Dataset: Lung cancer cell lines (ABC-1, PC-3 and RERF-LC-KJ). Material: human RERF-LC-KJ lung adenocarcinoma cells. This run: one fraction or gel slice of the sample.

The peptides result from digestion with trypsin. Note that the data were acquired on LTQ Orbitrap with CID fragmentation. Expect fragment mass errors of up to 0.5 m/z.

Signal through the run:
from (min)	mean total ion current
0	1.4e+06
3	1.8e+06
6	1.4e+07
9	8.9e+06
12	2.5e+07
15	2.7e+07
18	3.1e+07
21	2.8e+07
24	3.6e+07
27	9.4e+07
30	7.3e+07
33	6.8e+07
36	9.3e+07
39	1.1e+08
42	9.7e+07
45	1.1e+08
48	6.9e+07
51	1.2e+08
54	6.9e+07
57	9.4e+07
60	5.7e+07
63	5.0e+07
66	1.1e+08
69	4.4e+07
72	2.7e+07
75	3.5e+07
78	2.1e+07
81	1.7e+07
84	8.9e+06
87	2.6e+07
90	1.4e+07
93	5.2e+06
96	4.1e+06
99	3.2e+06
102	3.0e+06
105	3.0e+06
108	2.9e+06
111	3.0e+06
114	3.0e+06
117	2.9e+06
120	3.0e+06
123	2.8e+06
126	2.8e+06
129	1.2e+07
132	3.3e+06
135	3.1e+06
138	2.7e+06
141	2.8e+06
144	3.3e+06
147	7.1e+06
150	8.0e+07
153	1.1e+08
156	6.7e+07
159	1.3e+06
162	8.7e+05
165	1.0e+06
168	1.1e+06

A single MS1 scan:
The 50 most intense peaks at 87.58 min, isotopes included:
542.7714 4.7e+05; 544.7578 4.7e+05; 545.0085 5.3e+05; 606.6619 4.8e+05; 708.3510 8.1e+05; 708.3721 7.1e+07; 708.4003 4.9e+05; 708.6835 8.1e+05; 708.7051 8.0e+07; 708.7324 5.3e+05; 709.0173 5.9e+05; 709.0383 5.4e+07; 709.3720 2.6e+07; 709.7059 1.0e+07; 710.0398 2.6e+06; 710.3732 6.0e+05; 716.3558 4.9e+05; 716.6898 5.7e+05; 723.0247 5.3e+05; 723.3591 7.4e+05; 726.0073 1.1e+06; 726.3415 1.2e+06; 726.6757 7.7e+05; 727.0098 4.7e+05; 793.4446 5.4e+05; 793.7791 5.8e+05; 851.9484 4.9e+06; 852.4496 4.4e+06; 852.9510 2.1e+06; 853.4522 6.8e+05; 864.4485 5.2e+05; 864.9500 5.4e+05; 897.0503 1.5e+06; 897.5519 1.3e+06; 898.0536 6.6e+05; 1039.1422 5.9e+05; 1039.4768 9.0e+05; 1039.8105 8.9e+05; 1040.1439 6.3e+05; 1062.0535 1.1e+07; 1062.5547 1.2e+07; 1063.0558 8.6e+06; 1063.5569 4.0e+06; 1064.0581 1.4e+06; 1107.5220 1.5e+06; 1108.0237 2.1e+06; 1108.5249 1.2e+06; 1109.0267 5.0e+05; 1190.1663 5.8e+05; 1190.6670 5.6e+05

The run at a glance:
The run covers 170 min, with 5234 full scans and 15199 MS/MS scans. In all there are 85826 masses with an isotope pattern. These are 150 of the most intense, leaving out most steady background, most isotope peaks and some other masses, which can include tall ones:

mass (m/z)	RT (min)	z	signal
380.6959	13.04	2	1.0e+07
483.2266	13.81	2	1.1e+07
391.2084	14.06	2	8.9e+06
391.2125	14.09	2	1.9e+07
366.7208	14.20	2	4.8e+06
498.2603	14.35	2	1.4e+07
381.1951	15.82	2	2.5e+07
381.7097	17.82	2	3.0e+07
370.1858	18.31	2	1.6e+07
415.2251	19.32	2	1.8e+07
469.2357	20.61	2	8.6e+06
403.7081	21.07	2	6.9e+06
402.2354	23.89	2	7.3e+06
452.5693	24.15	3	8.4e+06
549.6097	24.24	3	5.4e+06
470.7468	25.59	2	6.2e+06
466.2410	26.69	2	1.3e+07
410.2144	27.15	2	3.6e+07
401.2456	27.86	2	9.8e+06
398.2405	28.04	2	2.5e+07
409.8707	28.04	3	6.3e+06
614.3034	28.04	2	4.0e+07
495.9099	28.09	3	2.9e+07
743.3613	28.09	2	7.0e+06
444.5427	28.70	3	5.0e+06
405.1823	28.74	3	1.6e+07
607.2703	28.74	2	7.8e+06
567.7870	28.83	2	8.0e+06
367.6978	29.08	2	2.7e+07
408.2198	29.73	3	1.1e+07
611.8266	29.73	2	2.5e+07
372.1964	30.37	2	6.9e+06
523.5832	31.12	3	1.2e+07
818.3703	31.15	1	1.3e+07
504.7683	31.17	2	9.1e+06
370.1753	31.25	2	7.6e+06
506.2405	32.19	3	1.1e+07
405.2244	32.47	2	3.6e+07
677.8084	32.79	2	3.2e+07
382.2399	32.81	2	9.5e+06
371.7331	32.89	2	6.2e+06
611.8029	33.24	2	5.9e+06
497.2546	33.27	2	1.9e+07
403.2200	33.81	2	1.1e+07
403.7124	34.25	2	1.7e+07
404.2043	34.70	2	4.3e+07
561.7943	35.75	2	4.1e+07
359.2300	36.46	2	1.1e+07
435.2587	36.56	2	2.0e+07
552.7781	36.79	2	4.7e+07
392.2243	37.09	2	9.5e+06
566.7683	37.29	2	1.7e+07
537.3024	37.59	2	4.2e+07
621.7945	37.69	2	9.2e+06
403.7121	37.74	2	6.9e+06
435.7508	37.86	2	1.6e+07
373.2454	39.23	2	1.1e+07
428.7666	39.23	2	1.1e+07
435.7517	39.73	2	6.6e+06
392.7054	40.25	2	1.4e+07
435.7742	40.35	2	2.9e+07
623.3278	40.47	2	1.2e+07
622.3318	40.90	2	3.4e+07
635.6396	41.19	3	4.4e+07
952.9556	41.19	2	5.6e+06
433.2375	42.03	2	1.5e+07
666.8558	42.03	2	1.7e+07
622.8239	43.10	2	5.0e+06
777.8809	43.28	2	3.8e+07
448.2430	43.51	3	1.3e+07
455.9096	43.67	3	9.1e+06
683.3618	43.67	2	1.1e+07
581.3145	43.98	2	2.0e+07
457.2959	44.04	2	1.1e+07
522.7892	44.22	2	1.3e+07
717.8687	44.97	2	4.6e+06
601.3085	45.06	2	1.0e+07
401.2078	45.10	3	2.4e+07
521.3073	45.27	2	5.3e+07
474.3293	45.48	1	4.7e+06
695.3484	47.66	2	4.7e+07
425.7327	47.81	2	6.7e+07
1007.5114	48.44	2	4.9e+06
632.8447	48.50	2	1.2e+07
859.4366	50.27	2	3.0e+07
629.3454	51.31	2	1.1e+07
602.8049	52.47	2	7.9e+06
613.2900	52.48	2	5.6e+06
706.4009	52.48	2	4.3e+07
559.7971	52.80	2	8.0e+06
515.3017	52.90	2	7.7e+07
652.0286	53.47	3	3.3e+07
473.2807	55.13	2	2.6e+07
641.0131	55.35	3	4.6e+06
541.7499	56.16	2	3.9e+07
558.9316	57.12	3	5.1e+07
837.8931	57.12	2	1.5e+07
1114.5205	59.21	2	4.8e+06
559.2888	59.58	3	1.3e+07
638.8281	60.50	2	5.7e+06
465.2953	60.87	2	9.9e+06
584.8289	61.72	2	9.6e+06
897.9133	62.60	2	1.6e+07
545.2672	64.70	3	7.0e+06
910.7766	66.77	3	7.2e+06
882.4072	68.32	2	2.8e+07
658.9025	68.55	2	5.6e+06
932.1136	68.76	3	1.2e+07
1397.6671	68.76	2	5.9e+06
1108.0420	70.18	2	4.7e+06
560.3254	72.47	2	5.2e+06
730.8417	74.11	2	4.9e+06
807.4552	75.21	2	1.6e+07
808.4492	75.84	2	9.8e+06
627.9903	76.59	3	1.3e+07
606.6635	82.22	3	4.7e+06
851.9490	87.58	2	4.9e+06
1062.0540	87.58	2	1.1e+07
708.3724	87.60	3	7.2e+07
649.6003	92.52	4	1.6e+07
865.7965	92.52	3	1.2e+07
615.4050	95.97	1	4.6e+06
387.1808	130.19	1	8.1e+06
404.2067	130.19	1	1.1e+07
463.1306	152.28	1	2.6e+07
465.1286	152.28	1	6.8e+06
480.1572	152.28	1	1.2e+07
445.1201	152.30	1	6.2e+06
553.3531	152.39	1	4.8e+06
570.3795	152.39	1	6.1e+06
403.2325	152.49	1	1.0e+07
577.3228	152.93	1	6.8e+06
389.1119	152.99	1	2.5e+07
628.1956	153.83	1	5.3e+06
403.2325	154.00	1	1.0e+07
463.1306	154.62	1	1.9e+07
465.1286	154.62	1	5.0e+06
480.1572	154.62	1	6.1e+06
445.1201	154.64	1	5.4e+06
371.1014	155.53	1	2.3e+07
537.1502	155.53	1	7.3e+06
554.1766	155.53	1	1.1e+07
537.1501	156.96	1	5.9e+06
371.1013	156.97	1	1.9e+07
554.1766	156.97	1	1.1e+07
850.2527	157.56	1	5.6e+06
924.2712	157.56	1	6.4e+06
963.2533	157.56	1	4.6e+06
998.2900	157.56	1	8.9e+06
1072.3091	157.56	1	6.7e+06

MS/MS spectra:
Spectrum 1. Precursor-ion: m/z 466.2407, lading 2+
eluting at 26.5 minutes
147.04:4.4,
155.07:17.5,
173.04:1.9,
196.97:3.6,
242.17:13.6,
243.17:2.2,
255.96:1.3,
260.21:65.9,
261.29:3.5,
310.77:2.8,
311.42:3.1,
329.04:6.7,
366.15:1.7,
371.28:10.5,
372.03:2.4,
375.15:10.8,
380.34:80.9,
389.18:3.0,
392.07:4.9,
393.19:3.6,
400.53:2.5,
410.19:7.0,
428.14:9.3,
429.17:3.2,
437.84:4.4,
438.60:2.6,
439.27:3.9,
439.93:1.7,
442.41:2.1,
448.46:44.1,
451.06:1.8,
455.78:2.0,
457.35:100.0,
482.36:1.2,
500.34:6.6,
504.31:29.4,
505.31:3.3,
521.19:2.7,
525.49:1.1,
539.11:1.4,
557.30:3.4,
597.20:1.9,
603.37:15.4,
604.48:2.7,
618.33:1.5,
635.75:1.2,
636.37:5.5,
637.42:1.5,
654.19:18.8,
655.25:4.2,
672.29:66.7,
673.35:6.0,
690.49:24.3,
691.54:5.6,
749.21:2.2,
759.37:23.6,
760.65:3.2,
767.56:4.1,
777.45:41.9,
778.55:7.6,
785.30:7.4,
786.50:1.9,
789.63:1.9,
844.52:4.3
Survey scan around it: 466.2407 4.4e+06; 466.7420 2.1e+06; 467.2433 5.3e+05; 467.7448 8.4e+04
Possible peptides:
* GPSSVEDIK - 99%
Ions assigned: y_1 = 147.04; y_2 = 260.21; y_3 = 375.15; y_4 = 504.31; y_5 = 603.37; y_6 = 690.49; y_7 = 777.45; y_7(2+) = 389.18; y_8(2+) = 437.84; b_2 = 155.07; b_3 = 242.17; b_5 = 428.14; b_6 = 557.30; b_7 = 672.29; b_8 = 785.30; y_7-18 = 759.37; y_7-18(2+) = 380.34; b_5-18 = 410.19; b_7-18 = 654.19; precursor-18(2+) = 457.35; b_5 iso1 = 429.17; y_4 iso1 = 505.31; y_5 iso1 = 604.48; b_7-18 iso1 = 655.25; y_6 iso1 = 691.54; y_7 iso1 = 778.55

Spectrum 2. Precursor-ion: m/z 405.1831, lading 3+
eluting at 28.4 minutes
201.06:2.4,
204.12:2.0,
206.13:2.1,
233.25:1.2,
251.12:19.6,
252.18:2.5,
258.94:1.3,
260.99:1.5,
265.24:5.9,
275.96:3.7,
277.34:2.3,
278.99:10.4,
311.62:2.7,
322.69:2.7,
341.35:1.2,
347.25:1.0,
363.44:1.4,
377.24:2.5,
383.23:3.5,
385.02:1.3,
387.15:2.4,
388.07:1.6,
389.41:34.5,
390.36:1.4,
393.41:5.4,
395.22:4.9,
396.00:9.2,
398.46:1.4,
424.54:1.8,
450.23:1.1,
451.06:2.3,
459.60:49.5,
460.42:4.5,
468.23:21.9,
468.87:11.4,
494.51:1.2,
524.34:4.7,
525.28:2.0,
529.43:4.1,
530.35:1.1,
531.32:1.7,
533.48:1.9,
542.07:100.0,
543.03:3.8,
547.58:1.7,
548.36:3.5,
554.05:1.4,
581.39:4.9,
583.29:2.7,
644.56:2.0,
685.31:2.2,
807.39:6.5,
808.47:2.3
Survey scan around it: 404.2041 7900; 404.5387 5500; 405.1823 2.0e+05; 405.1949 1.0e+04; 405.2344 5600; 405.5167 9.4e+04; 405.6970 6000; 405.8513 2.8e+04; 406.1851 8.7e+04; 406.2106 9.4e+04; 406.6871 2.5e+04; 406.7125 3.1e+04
Possible peptides:
* MFQYDSTHGK - 99%
Ions assigned: y_2 = 204.12; y_5 = 529.43; y_5(2+) = 265.24; y_6(2+) = 322.69; y_7 = 807.39; y_8(2+) = 468.23; y_9(2+) = 542.07; b_2 = 278.99; b_5 = 685.31; y_7-17(2+) = 396.00; a_2 = 251.12; y_8-18(2+) or y_8-17(2+) = 459.60; y_5 iso1 = 530.35; y_7 iso1 = 808.47

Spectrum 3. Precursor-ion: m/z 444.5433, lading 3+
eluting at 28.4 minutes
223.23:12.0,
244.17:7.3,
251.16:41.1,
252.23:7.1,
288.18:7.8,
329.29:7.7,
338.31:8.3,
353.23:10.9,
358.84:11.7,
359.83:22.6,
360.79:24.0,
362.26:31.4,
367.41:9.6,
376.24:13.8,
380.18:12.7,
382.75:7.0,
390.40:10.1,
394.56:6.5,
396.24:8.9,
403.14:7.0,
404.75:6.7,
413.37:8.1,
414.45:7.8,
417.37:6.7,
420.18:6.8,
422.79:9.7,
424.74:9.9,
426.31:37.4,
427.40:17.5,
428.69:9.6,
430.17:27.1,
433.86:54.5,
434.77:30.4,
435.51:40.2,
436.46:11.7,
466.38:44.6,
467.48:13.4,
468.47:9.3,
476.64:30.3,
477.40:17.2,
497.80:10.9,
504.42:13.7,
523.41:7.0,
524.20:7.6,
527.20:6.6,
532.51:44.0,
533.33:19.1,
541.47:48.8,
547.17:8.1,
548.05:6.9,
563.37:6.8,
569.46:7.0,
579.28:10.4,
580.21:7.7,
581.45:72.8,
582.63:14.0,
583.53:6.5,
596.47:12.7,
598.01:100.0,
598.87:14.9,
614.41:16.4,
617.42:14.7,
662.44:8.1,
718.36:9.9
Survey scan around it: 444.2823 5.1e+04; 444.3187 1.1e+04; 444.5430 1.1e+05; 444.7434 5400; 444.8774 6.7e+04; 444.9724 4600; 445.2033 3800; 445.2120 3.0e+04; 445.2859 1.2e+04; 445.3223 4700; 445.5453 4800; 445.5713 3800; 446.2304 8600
Possible peptides:
* HLEFSHDQYR - 99%
Ions assigned: y_2 = 338.31; y_3 = 466.38; y_4 = 581.45; y_5 = 718.36; y_5(2+) = 359.83; y_7(2+) = 476.64; y_8(2+) = 541.47; y_9(2+) = 598.01; b_2 = 251.16; b_3 = 380.18; b_4 = 527.20; b_5 = 614.41; b_6(2+) = 376.24; b_7(2+) = 433.86; b_8(2+) = 497.80; b_9(2+) = 579.28; y_4-18 = 563.37; b_3-18 = 362.26; a_2 = 223.23; y_3 iso1 = 467.48; y_4 iso1 = 582.63

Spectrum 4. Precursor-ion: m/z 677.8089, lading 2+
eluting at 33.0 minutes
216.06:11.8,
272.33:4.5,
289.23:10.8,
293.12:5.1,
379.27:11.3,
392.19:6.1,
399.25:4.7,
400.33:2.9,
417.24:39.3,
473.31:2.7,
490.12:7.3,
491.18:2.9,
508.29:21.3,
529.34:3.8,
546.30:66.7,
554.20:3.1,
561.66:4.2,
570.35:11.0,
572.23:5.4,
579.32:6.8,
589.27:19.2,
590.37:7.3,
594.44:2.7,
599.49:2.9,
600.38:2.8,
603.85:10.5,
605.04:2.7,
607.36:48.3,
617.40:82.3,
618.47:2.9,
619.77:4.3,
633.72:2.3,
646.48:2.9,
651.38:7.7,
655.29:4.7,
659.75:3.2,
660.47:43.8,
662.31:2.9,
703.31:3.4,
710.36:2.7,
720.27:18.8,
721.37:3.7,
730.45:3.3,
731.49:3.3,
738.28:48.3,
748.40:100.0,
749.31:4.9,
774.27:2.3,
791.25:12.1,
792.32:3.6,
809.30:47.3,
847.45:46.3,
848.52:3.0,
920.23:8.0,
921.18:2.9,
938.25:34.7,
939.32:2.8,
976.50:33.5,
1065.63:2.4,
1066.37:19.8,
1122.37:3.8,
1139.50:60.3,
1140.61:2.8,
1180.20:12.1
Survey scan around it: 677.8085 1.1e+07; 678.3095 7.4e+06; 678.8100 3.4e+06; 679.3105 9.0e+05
Possible peptides:
* SQYEVMAEQNR - 99%
Ions assigned: y_2 = 289.23; y_3 = 417.24; y_4 = 546.30; y_5 = 617.40; y_6 = 748.40; y_7 = 847.45; y_8 = 976.50; y_9 = 1139.50; y_9(2+) = 570.35; b_2 = 216.06; b_3 = 379.27; b_4 = 508.29; b_5 = 607.36; b_6 = 738.28; b_7 = 809.30; b_8 = 938.25; b_9 = 1066.37; y_3-18 = 399.25; y_4-17 = 529.34; y_6-18 = 730.45; b_4-18 = 490.12; b_5-18 = 589.27; b_6-18 = 720.27; b_7-18 = 791.25; b_8-18 = 920.23; a_5 = 579.32; a_6 = 710.36; y_5 iso1 = 618.47; y_6 iso1 = 749.31; y_7 iso1 = 848.52; b_8-18 iso1 = 921.18; b_8 iso1 = 939.32; y_9 iso1 = 1140.61

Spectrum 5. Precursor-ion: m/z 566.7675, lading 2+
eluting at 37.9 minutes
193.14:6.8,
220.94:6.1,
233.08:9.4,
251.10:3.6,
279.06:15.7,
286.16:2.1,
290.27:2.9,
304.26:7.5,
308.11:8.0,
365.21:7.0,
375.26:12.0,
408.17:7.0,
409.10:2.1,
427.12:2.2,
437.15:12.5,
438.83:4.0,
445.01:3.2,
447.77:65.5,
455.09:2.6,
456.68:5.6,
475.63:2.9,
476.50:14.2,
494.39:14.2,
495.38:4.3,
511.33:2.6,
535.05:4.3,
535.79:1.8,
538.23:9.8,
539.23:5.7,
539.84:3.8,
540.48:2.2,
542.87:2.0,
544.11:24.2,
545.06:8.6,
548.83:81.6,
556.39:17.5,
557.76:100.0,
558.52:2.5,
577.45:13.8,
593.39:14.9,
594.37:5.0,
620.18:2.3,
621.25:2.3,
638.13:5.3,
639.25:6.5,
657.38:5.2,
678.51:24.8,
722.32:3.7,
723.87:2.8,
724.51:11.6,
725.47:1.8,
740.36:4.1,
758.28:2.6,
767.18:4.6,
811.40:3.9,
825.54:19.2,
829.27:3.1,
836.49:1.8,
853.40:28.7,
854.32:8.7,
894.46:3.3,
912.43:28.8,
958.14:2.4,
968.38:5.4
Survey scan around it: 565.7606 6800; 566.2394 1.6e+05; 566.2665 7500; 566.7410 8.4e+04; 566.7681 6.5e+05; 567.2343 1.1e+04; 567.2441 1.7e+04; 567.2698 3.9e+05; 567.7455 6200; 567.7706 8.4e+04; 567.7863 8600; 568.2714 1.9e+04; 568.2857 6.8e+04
Possible peptides:
* GYSFTTTAER - 99%
Ions assigned: y_2 = 304.26; y_3 = 375.26; y_4 = 476.50; y_5 = 577.45; y_6 = 678.51; y_7 = 825.54; y_8 = 912.43; b_3 = 308.11; b_5 = 556.39; b_6 = 657.38; y_2-18 = 286.16; y_8-18 = 894.46; y_8-18(2+) = 447.77; b_3-18 = 290.27; b_4-18 = 437.15; b_7-18 = 740.36; b_8-18 = 811.40; a_2 = 193.14; y_9(2+) or b_5-18 = 538.23; precursor-18(2+) = 557.76

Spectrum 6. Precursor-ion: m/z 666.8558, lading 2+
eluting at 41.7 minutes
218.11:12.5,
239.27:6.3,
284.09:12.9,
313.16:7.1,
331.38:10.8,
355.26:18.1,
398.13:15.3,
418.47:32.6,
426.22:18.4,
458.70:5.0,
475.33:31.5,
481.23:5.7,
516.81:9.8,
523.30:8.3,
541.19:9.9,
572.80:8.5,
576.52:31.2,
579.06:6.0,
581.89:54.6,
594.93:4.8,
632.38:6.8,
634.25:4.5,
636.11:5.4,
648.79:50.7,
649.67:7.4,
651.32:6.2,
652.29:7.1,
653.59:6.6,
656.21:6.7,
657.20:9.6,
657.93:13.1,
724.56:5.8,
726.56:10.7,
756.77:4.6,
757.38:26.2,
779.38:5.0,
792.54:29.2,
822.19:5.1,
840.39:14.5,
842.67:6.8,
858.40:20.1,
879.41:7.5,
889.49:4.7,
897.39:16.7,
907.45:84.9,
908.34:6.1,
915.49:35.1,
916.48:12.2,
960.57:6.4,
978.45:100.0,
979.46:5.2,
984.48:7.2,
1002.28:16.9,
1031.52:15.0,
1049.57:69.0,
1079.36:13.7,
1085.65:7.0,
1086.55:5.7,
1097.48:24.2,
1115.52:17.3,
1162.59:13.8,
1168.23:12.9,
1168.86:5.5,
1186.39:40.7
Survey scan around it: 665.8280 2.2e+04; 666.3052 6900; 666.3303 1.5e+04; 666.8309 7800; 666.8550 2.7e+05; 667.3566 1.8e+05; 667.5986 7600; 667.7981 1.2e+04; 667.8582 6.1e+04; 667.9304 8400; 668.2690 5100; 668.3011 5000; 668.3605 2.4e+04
Possible peptides:
* GILAADESTGSIAK - 99%
Ions assigned: y_2 = 218.11; y_3 = 331.38; y_4 = 418.47; y_5 = 475.33; y_6 = 576.52; y_8 = 792.54; y_9 = 907.45; y_10 = 978.45; y_11 = 1049.57; y_12 = 1162.59; y_12(2+) = 581.89; b_3 = 284.09; b_4 = 355.26; b_5 = 426.22; b_6 = 541.19; b_8 = 757.38; b_9 = 858.40; b_10 = 915.49; b_12 = 1115.52; y_3-18 = 313.16; y_9-18 = 889.49; y_10-18 = 960.57; y_11-18 = 1031.52; y_12-18(2+) = 572.80; b_6-18 = 523.30; b_7-18 = 652.29; b_9-18 = 840.39; b_10-18 = 897.39; b_11-18 = 984.48; b_12-18 = 1097.48; precursor-18(2+) = 657.93; y_9 iso1 = 908.34; b_10 iso1 = 916.48; y_10 iso1 = 979.46

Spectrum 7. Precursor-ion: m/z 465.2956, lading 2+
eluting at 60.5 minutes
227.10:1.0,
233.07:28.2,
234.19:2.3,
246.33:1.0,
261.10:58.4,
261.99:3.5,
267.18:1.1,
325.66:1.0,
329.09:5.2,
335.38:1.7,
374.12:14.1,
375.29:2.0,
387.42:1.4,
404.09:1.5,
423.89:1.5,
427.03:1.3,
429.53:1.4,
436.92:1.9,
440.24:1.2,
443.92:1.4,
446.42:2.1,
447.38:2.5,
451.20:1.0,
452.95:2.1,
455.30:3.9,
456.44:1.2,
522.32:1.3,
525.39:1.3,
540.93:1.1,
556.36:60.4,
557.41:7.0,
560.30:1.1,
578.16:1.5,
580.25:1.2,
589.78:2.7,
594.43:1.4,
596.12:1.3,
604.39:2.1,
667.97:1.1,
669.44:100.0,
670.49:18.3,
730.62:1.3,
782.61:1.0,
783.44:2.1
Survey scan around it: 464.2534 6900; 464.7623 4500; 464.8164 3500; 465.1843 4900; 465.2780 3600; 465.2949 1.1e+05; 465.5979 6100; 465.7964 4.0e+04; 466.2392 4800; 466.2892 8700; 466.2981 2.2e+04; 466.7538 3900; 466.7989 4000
Possible peptides:
* FIIPNVVK - 95%
Ions assigned: y_5 = 556.36; y_6 = 669.44; b_2 = 261.10; b_3 = 374.12; b_7 = 783.44; a_2 = 233.07; b_3 iso1 = 375.29; y_6 iso1 = 670.49

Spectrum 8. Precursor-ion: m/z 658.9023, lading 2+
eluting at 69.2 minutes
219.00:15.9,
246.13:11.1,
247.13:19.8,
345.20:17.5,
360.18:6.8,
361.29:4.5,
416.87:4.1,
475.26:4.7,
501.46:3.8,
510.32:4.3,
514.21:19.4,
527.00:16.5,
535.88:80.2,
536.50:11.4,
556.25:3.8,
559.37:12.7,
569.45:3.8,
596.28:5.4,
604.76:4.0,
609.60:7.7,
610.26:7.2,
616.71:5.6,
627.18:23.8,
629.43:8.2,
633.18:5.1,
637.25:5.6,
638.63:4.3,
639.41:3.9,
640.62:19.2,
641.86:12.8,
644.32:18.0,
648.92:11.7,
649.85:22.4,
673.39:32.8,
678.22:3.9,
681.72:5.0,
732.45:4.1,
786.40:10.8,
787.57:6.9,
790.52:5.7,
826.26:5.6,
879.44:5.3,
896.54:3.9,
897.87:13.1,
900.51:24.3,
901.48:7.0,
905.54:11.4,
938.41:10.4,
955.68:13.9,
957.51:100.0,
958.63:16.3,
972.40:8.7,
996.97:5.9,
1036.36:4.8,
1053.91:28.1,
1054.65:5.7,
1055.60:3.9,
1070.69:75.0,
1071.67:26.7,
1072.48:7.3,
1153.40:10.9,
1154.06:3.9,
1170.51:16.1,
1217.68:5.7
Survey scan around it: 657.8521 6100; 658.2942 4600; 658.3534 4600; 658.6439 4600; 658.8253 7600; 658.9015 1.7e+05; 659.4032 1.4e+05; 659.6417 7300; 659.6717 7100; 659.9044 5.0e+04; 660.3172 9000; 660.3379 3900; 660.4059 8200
Possible peptides:
* VFIGNLNTLVVK - 99%
Ions assigned: y_2 = 246.13; y_3 = 345.20; y_5 = 559.37; y_6 = 673.39; y_7 = 786.40; y_8 = 900.51; y_9 = 957.51; y_10 = 1070.69; y_10(2+) = 535.88; y_11 = 1217.68; b_2 = 247.13; b_3 = 360.18; b_6 = 644.32; b_9 = 972.40; b_11 = 1170.51; y_10-18(2+) = 527.00; b_5-17 = 514.21; b_10-17 = 1054.65; a_2 = 219.00; precursor-18(2+) = 649.85; y_7 iso1 = 787.57; y_8 iso1 = 901.48; y_9 iso1 = 958.63; b_10-17 iso1 = 1055.60

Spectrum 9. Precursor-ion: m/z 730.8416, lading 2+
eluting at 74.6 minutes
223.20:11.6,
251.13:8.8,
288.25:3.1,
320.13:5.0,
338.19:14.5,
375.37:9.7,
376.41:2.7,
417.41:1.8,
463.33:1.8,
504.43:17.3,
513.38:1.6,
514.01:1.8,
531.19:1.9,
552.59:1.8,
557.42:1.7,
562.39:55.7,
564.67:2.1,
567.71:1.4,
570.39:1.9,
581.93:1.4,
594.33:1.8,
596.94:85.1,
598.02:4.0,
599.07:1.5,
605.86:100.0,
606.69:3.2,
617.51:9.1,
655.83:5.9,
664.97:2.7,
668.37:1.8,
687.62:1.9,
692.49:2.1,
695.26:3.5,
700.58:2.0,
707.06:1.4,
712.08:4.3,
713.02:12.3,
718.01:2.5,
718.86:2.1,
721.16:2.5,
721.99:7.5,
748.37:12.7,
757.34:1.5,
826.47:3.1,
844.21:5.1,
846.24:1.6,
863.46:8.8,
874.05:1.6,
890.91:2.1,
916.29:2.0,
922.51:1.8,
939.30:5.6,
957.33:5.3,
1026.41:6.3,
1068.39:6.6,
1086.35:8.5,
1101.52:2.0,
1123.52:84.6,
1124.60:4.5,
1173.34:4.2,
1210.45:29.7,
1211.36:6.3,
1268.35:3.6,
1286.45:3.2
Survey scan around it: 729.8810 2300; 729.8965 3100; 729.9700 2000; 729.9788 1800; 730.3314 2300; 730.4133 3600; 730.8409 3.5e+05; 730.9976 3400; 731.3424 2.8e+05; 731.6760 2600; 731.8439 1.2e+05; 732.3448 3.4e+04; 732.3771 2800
Possible peptides:
* SYSPYDMLESIR - 99%
Ions assigned: y_2 = 288.25; y_3 = 375.37; y_4 = 504.43; y_5 = 617.51; y_6 = 748.37; y_7 = 863.46; y_8 = 1026.41; y_9 = 1123.52; y_9(2+) = 562.39; y_10 = 1210.45; y_10(2+) = 605.86; b_2 = 251.13; b_3 = 338.19; b_6 = 713.02; b_7 = 844.21; b_8 = 957.33; b_9 = 1086.35; b_10 = 1173.34; b_11 = 1286.45; y_10-18(2+) = 596.94; b_3-18 = 320.13; b_6-18 = 695.26; b_7-18 = 826.47; b_8-18 = 939.30; b_9-18 = 1068.39; a_2 = 223.20; precursor-18(2+) = 721.99; y_3 iso1 = 376.41; y_9 iso1 = 1124.60; y_10 iso1 = 1211.36

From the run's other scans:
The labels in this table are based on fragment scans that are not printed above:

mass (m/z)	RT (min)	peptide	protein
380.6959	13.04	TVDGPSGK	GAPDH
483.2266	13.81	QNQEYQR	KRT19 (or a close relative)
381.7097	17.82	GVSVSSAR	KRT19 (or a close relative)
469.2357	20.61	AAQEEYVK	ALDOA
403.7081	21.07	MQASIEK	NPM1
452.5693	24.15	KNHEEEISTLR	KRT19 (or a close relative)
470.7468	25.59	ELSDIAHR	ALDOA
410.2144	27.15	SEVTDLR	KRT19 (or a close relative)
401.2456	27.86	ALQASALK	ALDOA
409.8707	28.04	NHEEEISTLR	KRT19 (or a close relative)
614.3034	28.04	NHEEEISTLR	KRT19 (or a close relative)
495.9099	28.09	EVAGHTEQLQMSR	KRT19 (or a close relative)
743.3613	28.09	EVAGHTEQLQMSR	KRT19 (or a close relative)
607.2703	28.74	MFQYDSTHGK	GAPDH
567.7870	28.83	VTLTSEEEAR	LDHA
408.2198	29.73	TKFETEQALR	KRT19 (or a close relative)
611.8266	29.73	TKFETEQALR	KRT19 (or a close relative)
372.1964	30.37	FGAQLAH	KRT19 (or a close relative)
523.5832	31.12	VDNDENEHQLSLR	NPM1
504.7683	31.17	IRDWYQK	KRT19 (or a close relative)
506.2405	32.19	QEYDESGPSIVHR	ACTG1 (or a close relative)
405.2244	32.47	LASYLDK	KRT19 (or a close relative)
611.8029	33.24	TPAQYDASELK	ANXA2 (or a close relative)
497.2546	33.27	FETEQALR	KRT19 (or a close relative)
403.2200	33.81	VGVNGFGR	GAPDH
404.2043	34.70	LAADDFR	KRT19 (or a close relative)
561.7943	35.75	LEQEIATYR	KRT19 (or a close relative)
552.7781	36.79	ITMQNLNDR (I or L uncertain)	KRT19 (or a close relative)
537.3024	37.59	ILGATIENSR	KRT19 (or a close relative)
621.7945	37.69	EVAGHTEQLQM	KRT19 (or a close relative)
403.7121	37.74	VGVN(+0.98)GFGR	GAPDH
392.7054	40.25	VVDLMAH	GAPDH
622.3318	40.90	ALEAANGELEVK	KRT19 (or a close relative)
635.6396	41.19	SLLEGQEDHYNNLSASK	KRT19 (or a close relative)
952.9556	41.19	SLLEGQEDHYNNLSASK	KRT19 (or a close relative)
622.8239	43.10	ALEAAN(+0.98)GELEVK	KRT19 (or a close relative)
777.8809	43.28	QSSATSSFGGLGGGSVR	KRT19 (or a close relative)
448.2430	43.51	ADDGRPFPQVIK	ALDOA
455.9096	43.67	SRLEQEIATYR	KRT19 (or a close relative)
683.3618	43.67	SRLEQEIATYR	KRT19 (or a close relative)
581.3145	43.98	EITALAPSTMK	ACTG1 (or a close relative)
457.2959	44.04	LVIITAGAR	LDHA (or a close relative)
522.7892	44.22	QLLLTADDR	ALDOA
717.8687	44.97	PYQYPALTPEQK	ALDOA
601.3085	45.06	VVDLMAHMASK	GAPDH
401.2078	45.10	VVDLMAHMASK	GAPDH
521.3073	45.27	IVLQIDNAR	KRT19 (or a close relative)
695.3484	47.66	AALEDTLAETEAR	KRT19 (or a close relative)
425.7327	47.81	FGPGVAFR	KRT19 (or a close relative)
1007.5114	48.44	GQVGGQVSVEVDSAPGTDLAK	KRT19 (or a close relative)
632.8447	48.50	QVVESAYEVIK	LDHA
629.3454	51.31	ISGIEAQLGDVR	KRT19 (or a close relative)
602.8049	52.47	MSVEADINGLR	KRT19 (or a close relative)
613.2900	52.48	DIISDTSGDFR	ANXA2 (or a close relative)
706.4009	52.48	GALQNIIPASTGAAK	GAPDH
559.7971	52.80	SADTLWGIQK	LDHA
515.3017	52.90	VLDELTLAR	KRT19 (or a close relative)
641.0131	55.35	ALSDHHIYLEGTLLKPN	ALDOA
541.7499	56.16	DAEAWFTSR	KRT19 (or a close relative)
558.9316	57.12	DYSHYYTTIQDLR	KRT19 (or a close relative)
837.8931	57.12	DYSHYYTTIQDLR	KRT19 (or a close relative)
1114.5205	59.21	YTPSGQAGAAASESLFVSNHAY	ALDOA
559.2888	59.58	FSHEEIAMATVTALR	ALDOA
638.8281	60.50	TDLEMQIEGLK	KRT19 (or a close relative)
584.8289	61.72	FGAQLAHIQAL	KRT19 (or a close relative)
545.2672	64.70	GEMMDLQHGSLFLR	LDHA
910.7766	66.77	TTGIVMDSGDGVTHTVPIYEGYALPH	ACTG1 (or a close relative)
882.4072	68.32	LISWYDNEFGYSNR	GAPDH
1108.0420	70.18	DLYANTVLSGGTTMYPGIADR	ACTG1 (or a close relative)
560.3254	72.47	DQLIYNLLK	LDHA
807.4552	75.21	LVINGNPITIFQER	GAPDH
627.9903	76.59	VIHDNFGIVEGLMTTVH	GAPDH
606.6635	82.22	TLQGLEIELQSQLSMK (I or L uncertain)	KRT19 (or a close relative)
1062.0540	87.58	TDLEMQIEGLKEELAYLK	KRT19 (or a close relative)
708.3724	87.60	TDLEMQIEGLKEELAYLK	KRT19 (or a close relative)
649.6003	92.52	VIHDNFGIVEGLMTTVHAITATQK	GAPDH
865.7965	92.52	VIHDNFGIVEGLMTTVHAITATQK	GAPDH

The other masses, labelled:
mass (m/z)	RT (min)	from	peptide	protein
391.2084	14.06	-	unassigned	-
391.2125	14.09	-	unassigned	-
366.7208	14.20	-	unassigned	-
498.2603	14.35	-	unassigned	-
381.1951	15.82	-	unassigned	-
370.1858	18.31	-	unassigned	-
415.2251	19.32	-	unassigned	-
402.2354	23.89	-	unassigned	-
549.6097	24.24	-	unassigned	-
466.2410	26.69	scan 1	GPSSVEDIK	NPM1
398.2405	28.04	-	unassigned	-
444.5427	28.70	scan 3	HLEFSHDQYR	NANS
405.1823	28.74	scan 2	MFQYDSTHGK	GAPDH
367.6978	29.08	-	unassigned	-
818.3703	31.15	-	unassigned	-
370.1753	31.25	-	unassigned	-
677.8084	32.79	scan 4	SQYEVMAEQNR	KRT19 (or a close relative)
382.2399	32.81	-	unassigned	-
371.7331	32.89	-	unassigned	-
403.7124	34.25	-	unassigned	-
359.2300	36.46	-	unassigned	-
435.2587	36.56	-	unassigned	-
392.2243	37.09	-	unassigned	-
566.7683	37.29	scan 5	GYSFTTTAER	ACTG1 (or a close relative)
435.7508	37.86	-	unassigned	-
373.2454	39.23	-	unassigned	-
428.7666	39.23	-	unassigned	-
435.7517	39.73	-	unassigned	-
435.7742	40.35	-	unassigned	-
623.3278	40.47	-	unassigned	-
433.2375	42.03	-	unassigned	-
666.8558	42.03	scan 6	GILAADESTGSIAK	ALDOA
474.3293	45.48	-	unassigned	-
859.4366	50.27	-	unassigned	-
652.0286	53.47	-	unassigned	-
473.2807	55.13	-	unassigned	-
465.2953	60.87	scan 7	FIIPNVVK	LDHA
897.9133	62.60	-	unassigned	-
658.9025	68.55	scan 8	VFIGNLNTLVVK	HNRNPC (or a close relative)
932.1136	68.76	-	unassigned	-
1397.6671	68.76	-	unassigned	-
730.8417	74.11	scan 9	SYSPYDMLESIR	ANXA2 (or a close relative)
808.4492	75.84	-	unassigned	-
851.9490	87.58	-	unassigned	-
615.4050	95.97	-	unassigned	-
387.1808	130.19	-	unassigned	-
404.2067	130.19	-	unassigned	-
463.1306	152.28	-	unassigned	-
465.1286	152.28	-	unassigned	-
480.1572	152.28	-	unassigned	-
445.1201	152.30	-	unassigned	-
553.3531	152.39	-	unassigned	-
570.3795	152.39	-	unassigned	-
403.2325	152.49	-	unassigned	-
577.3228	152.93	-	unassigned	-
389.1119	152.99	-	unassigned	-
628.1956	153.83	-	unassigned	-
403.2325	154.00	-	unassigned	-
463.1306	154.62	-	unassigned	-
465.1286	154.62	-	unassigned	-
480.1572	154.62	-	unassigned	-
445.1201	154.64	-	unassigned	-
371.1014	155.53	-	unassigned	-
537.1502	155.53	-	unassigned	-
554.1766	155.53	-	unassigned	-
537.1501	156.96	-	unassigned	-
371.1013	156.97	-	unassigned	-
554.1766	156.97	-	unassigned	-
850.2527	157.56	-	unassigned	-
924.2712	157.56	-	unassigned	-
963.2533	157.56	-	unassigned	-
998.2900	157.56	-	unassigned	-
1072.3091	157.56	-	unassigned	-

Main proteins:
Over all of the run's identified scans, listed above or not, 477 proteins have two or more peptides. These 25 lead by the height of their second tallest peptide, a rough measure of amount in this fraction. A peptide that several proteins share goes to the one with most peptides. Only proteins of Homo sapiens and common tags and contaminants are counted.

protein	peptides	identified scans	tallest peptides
Keratin, type I cytoskeletal 19 (KRT19, P08727)	68	1227	7.7e+07 7.2e+07 6.7e+07
Glyceraldehyde-3-phosphate dehydrogenase (GAPDH, P04406)	41	369	4.3e+07 4.3e+07 3.1e+07
Actin, cytoplasmic 2 (ACTG1, P63261) (or a close relative)	29	326	2.0e+07 1.9e+07 1.8e+07
Fructose-bisphosphate aldolase A (ALDOA, P04075)	29	157	1.7e+07 1.3e+07 1.3e+07
Nucleophosmin (NPM1, P06748)	12	83	1.3e+07 1.2e+07 6.9e+06
L-lactate dehydrogenase A chain (LDHA, P00338)	18	59	1.2e+07 1.1e+07 9.9e+06
Annexin A2 (ANXA2, P07355)	22	58	5.9e+06 5.6e+06 4.9e+06
Heterogeneous nuclear ribonucleoproteins C1/C2 (HNRNPC, P07910)	20	49	5.6e+06 4.0e+06 3.0e+06
Small ribosomal subunit protein uS2 (RPSA, P08865)	13	32	3.7e+06 3.7e+06 2.9e+06
Trypsin (P00761, Sus scrofa), a common contaminant	9	44	1.8e+07 3.6e+06 2.5e+06
N-acetylneuraminate-9-phosphate synthase (NANS, Q9NR45)	12	30	5.0e+06 3.4e+06 1.9e+06
Heterogeneous nuclear ribonucleoproteins A2/B1 (HNRNPA2B1, P22626)	23	42	4.0e+06 3.2e+06 2.8e+06
Phosphoglycerate kinase 1 (PGK1, P00558)	19	36	3.2e+06 3.0e+06 2.1e+06
Annexin A1 (ANXA1, P04083)	15	23	2.6e+06 2.6e+06 1.6e+06
Keratin, type II cytoskeletal 8 (KRT8, P05787)	28	42	2.6e+06 2.4e+06 2.0e+06
Keratin, type I cytoskeletal 18 (KRT18, P05783)	25	36	3.8e+06 2.4e+06 1.9e+06
Farnesyl pyrophosphate synthase (FDPS, P14324)	8	13	2.7e+06 2.3e+06 1.3e+06
Medium-chain specific acyl-CoA dehydrogenase, mitochondrial (ACADM, P11310)	19	25	2.3e+06 2.2e+06 1.9e+06
Mitogen-activated protein kinase 1 (MAPK1, P28482)	14	25	2.4e+06 2.2e+06 1.6e+06
Heterogeneous nuclear ribonucleoprotein A3 (HNRNPA3, P51991)	12	17	2.4e+06 2.2e+06 1.8e+06
Poly(rC)-binding protein 1 (PCBP1, Q15365)	13	24	3.4e+06 2.1e+06 1.5e+06
N(G),N(G)-dimethylarginine dimethylaminohydrolase 1 (DDAH1, O94760)	15	19	2.9e+06 2.1e+06 1.5e+06
Protein SET (SET, Q01105)	8	12	3.4e+06 1.9e+06 1.7e+06
Elongation factor 1-alpha 1 (EEF1A1, P68104) (or a close relative)	11	37	3.2e+06 1.8e+06 1.6e+06
Transaldolase (TALDO1, P37837)	16	25	2.7e+06 1.5e+06 1.5e+06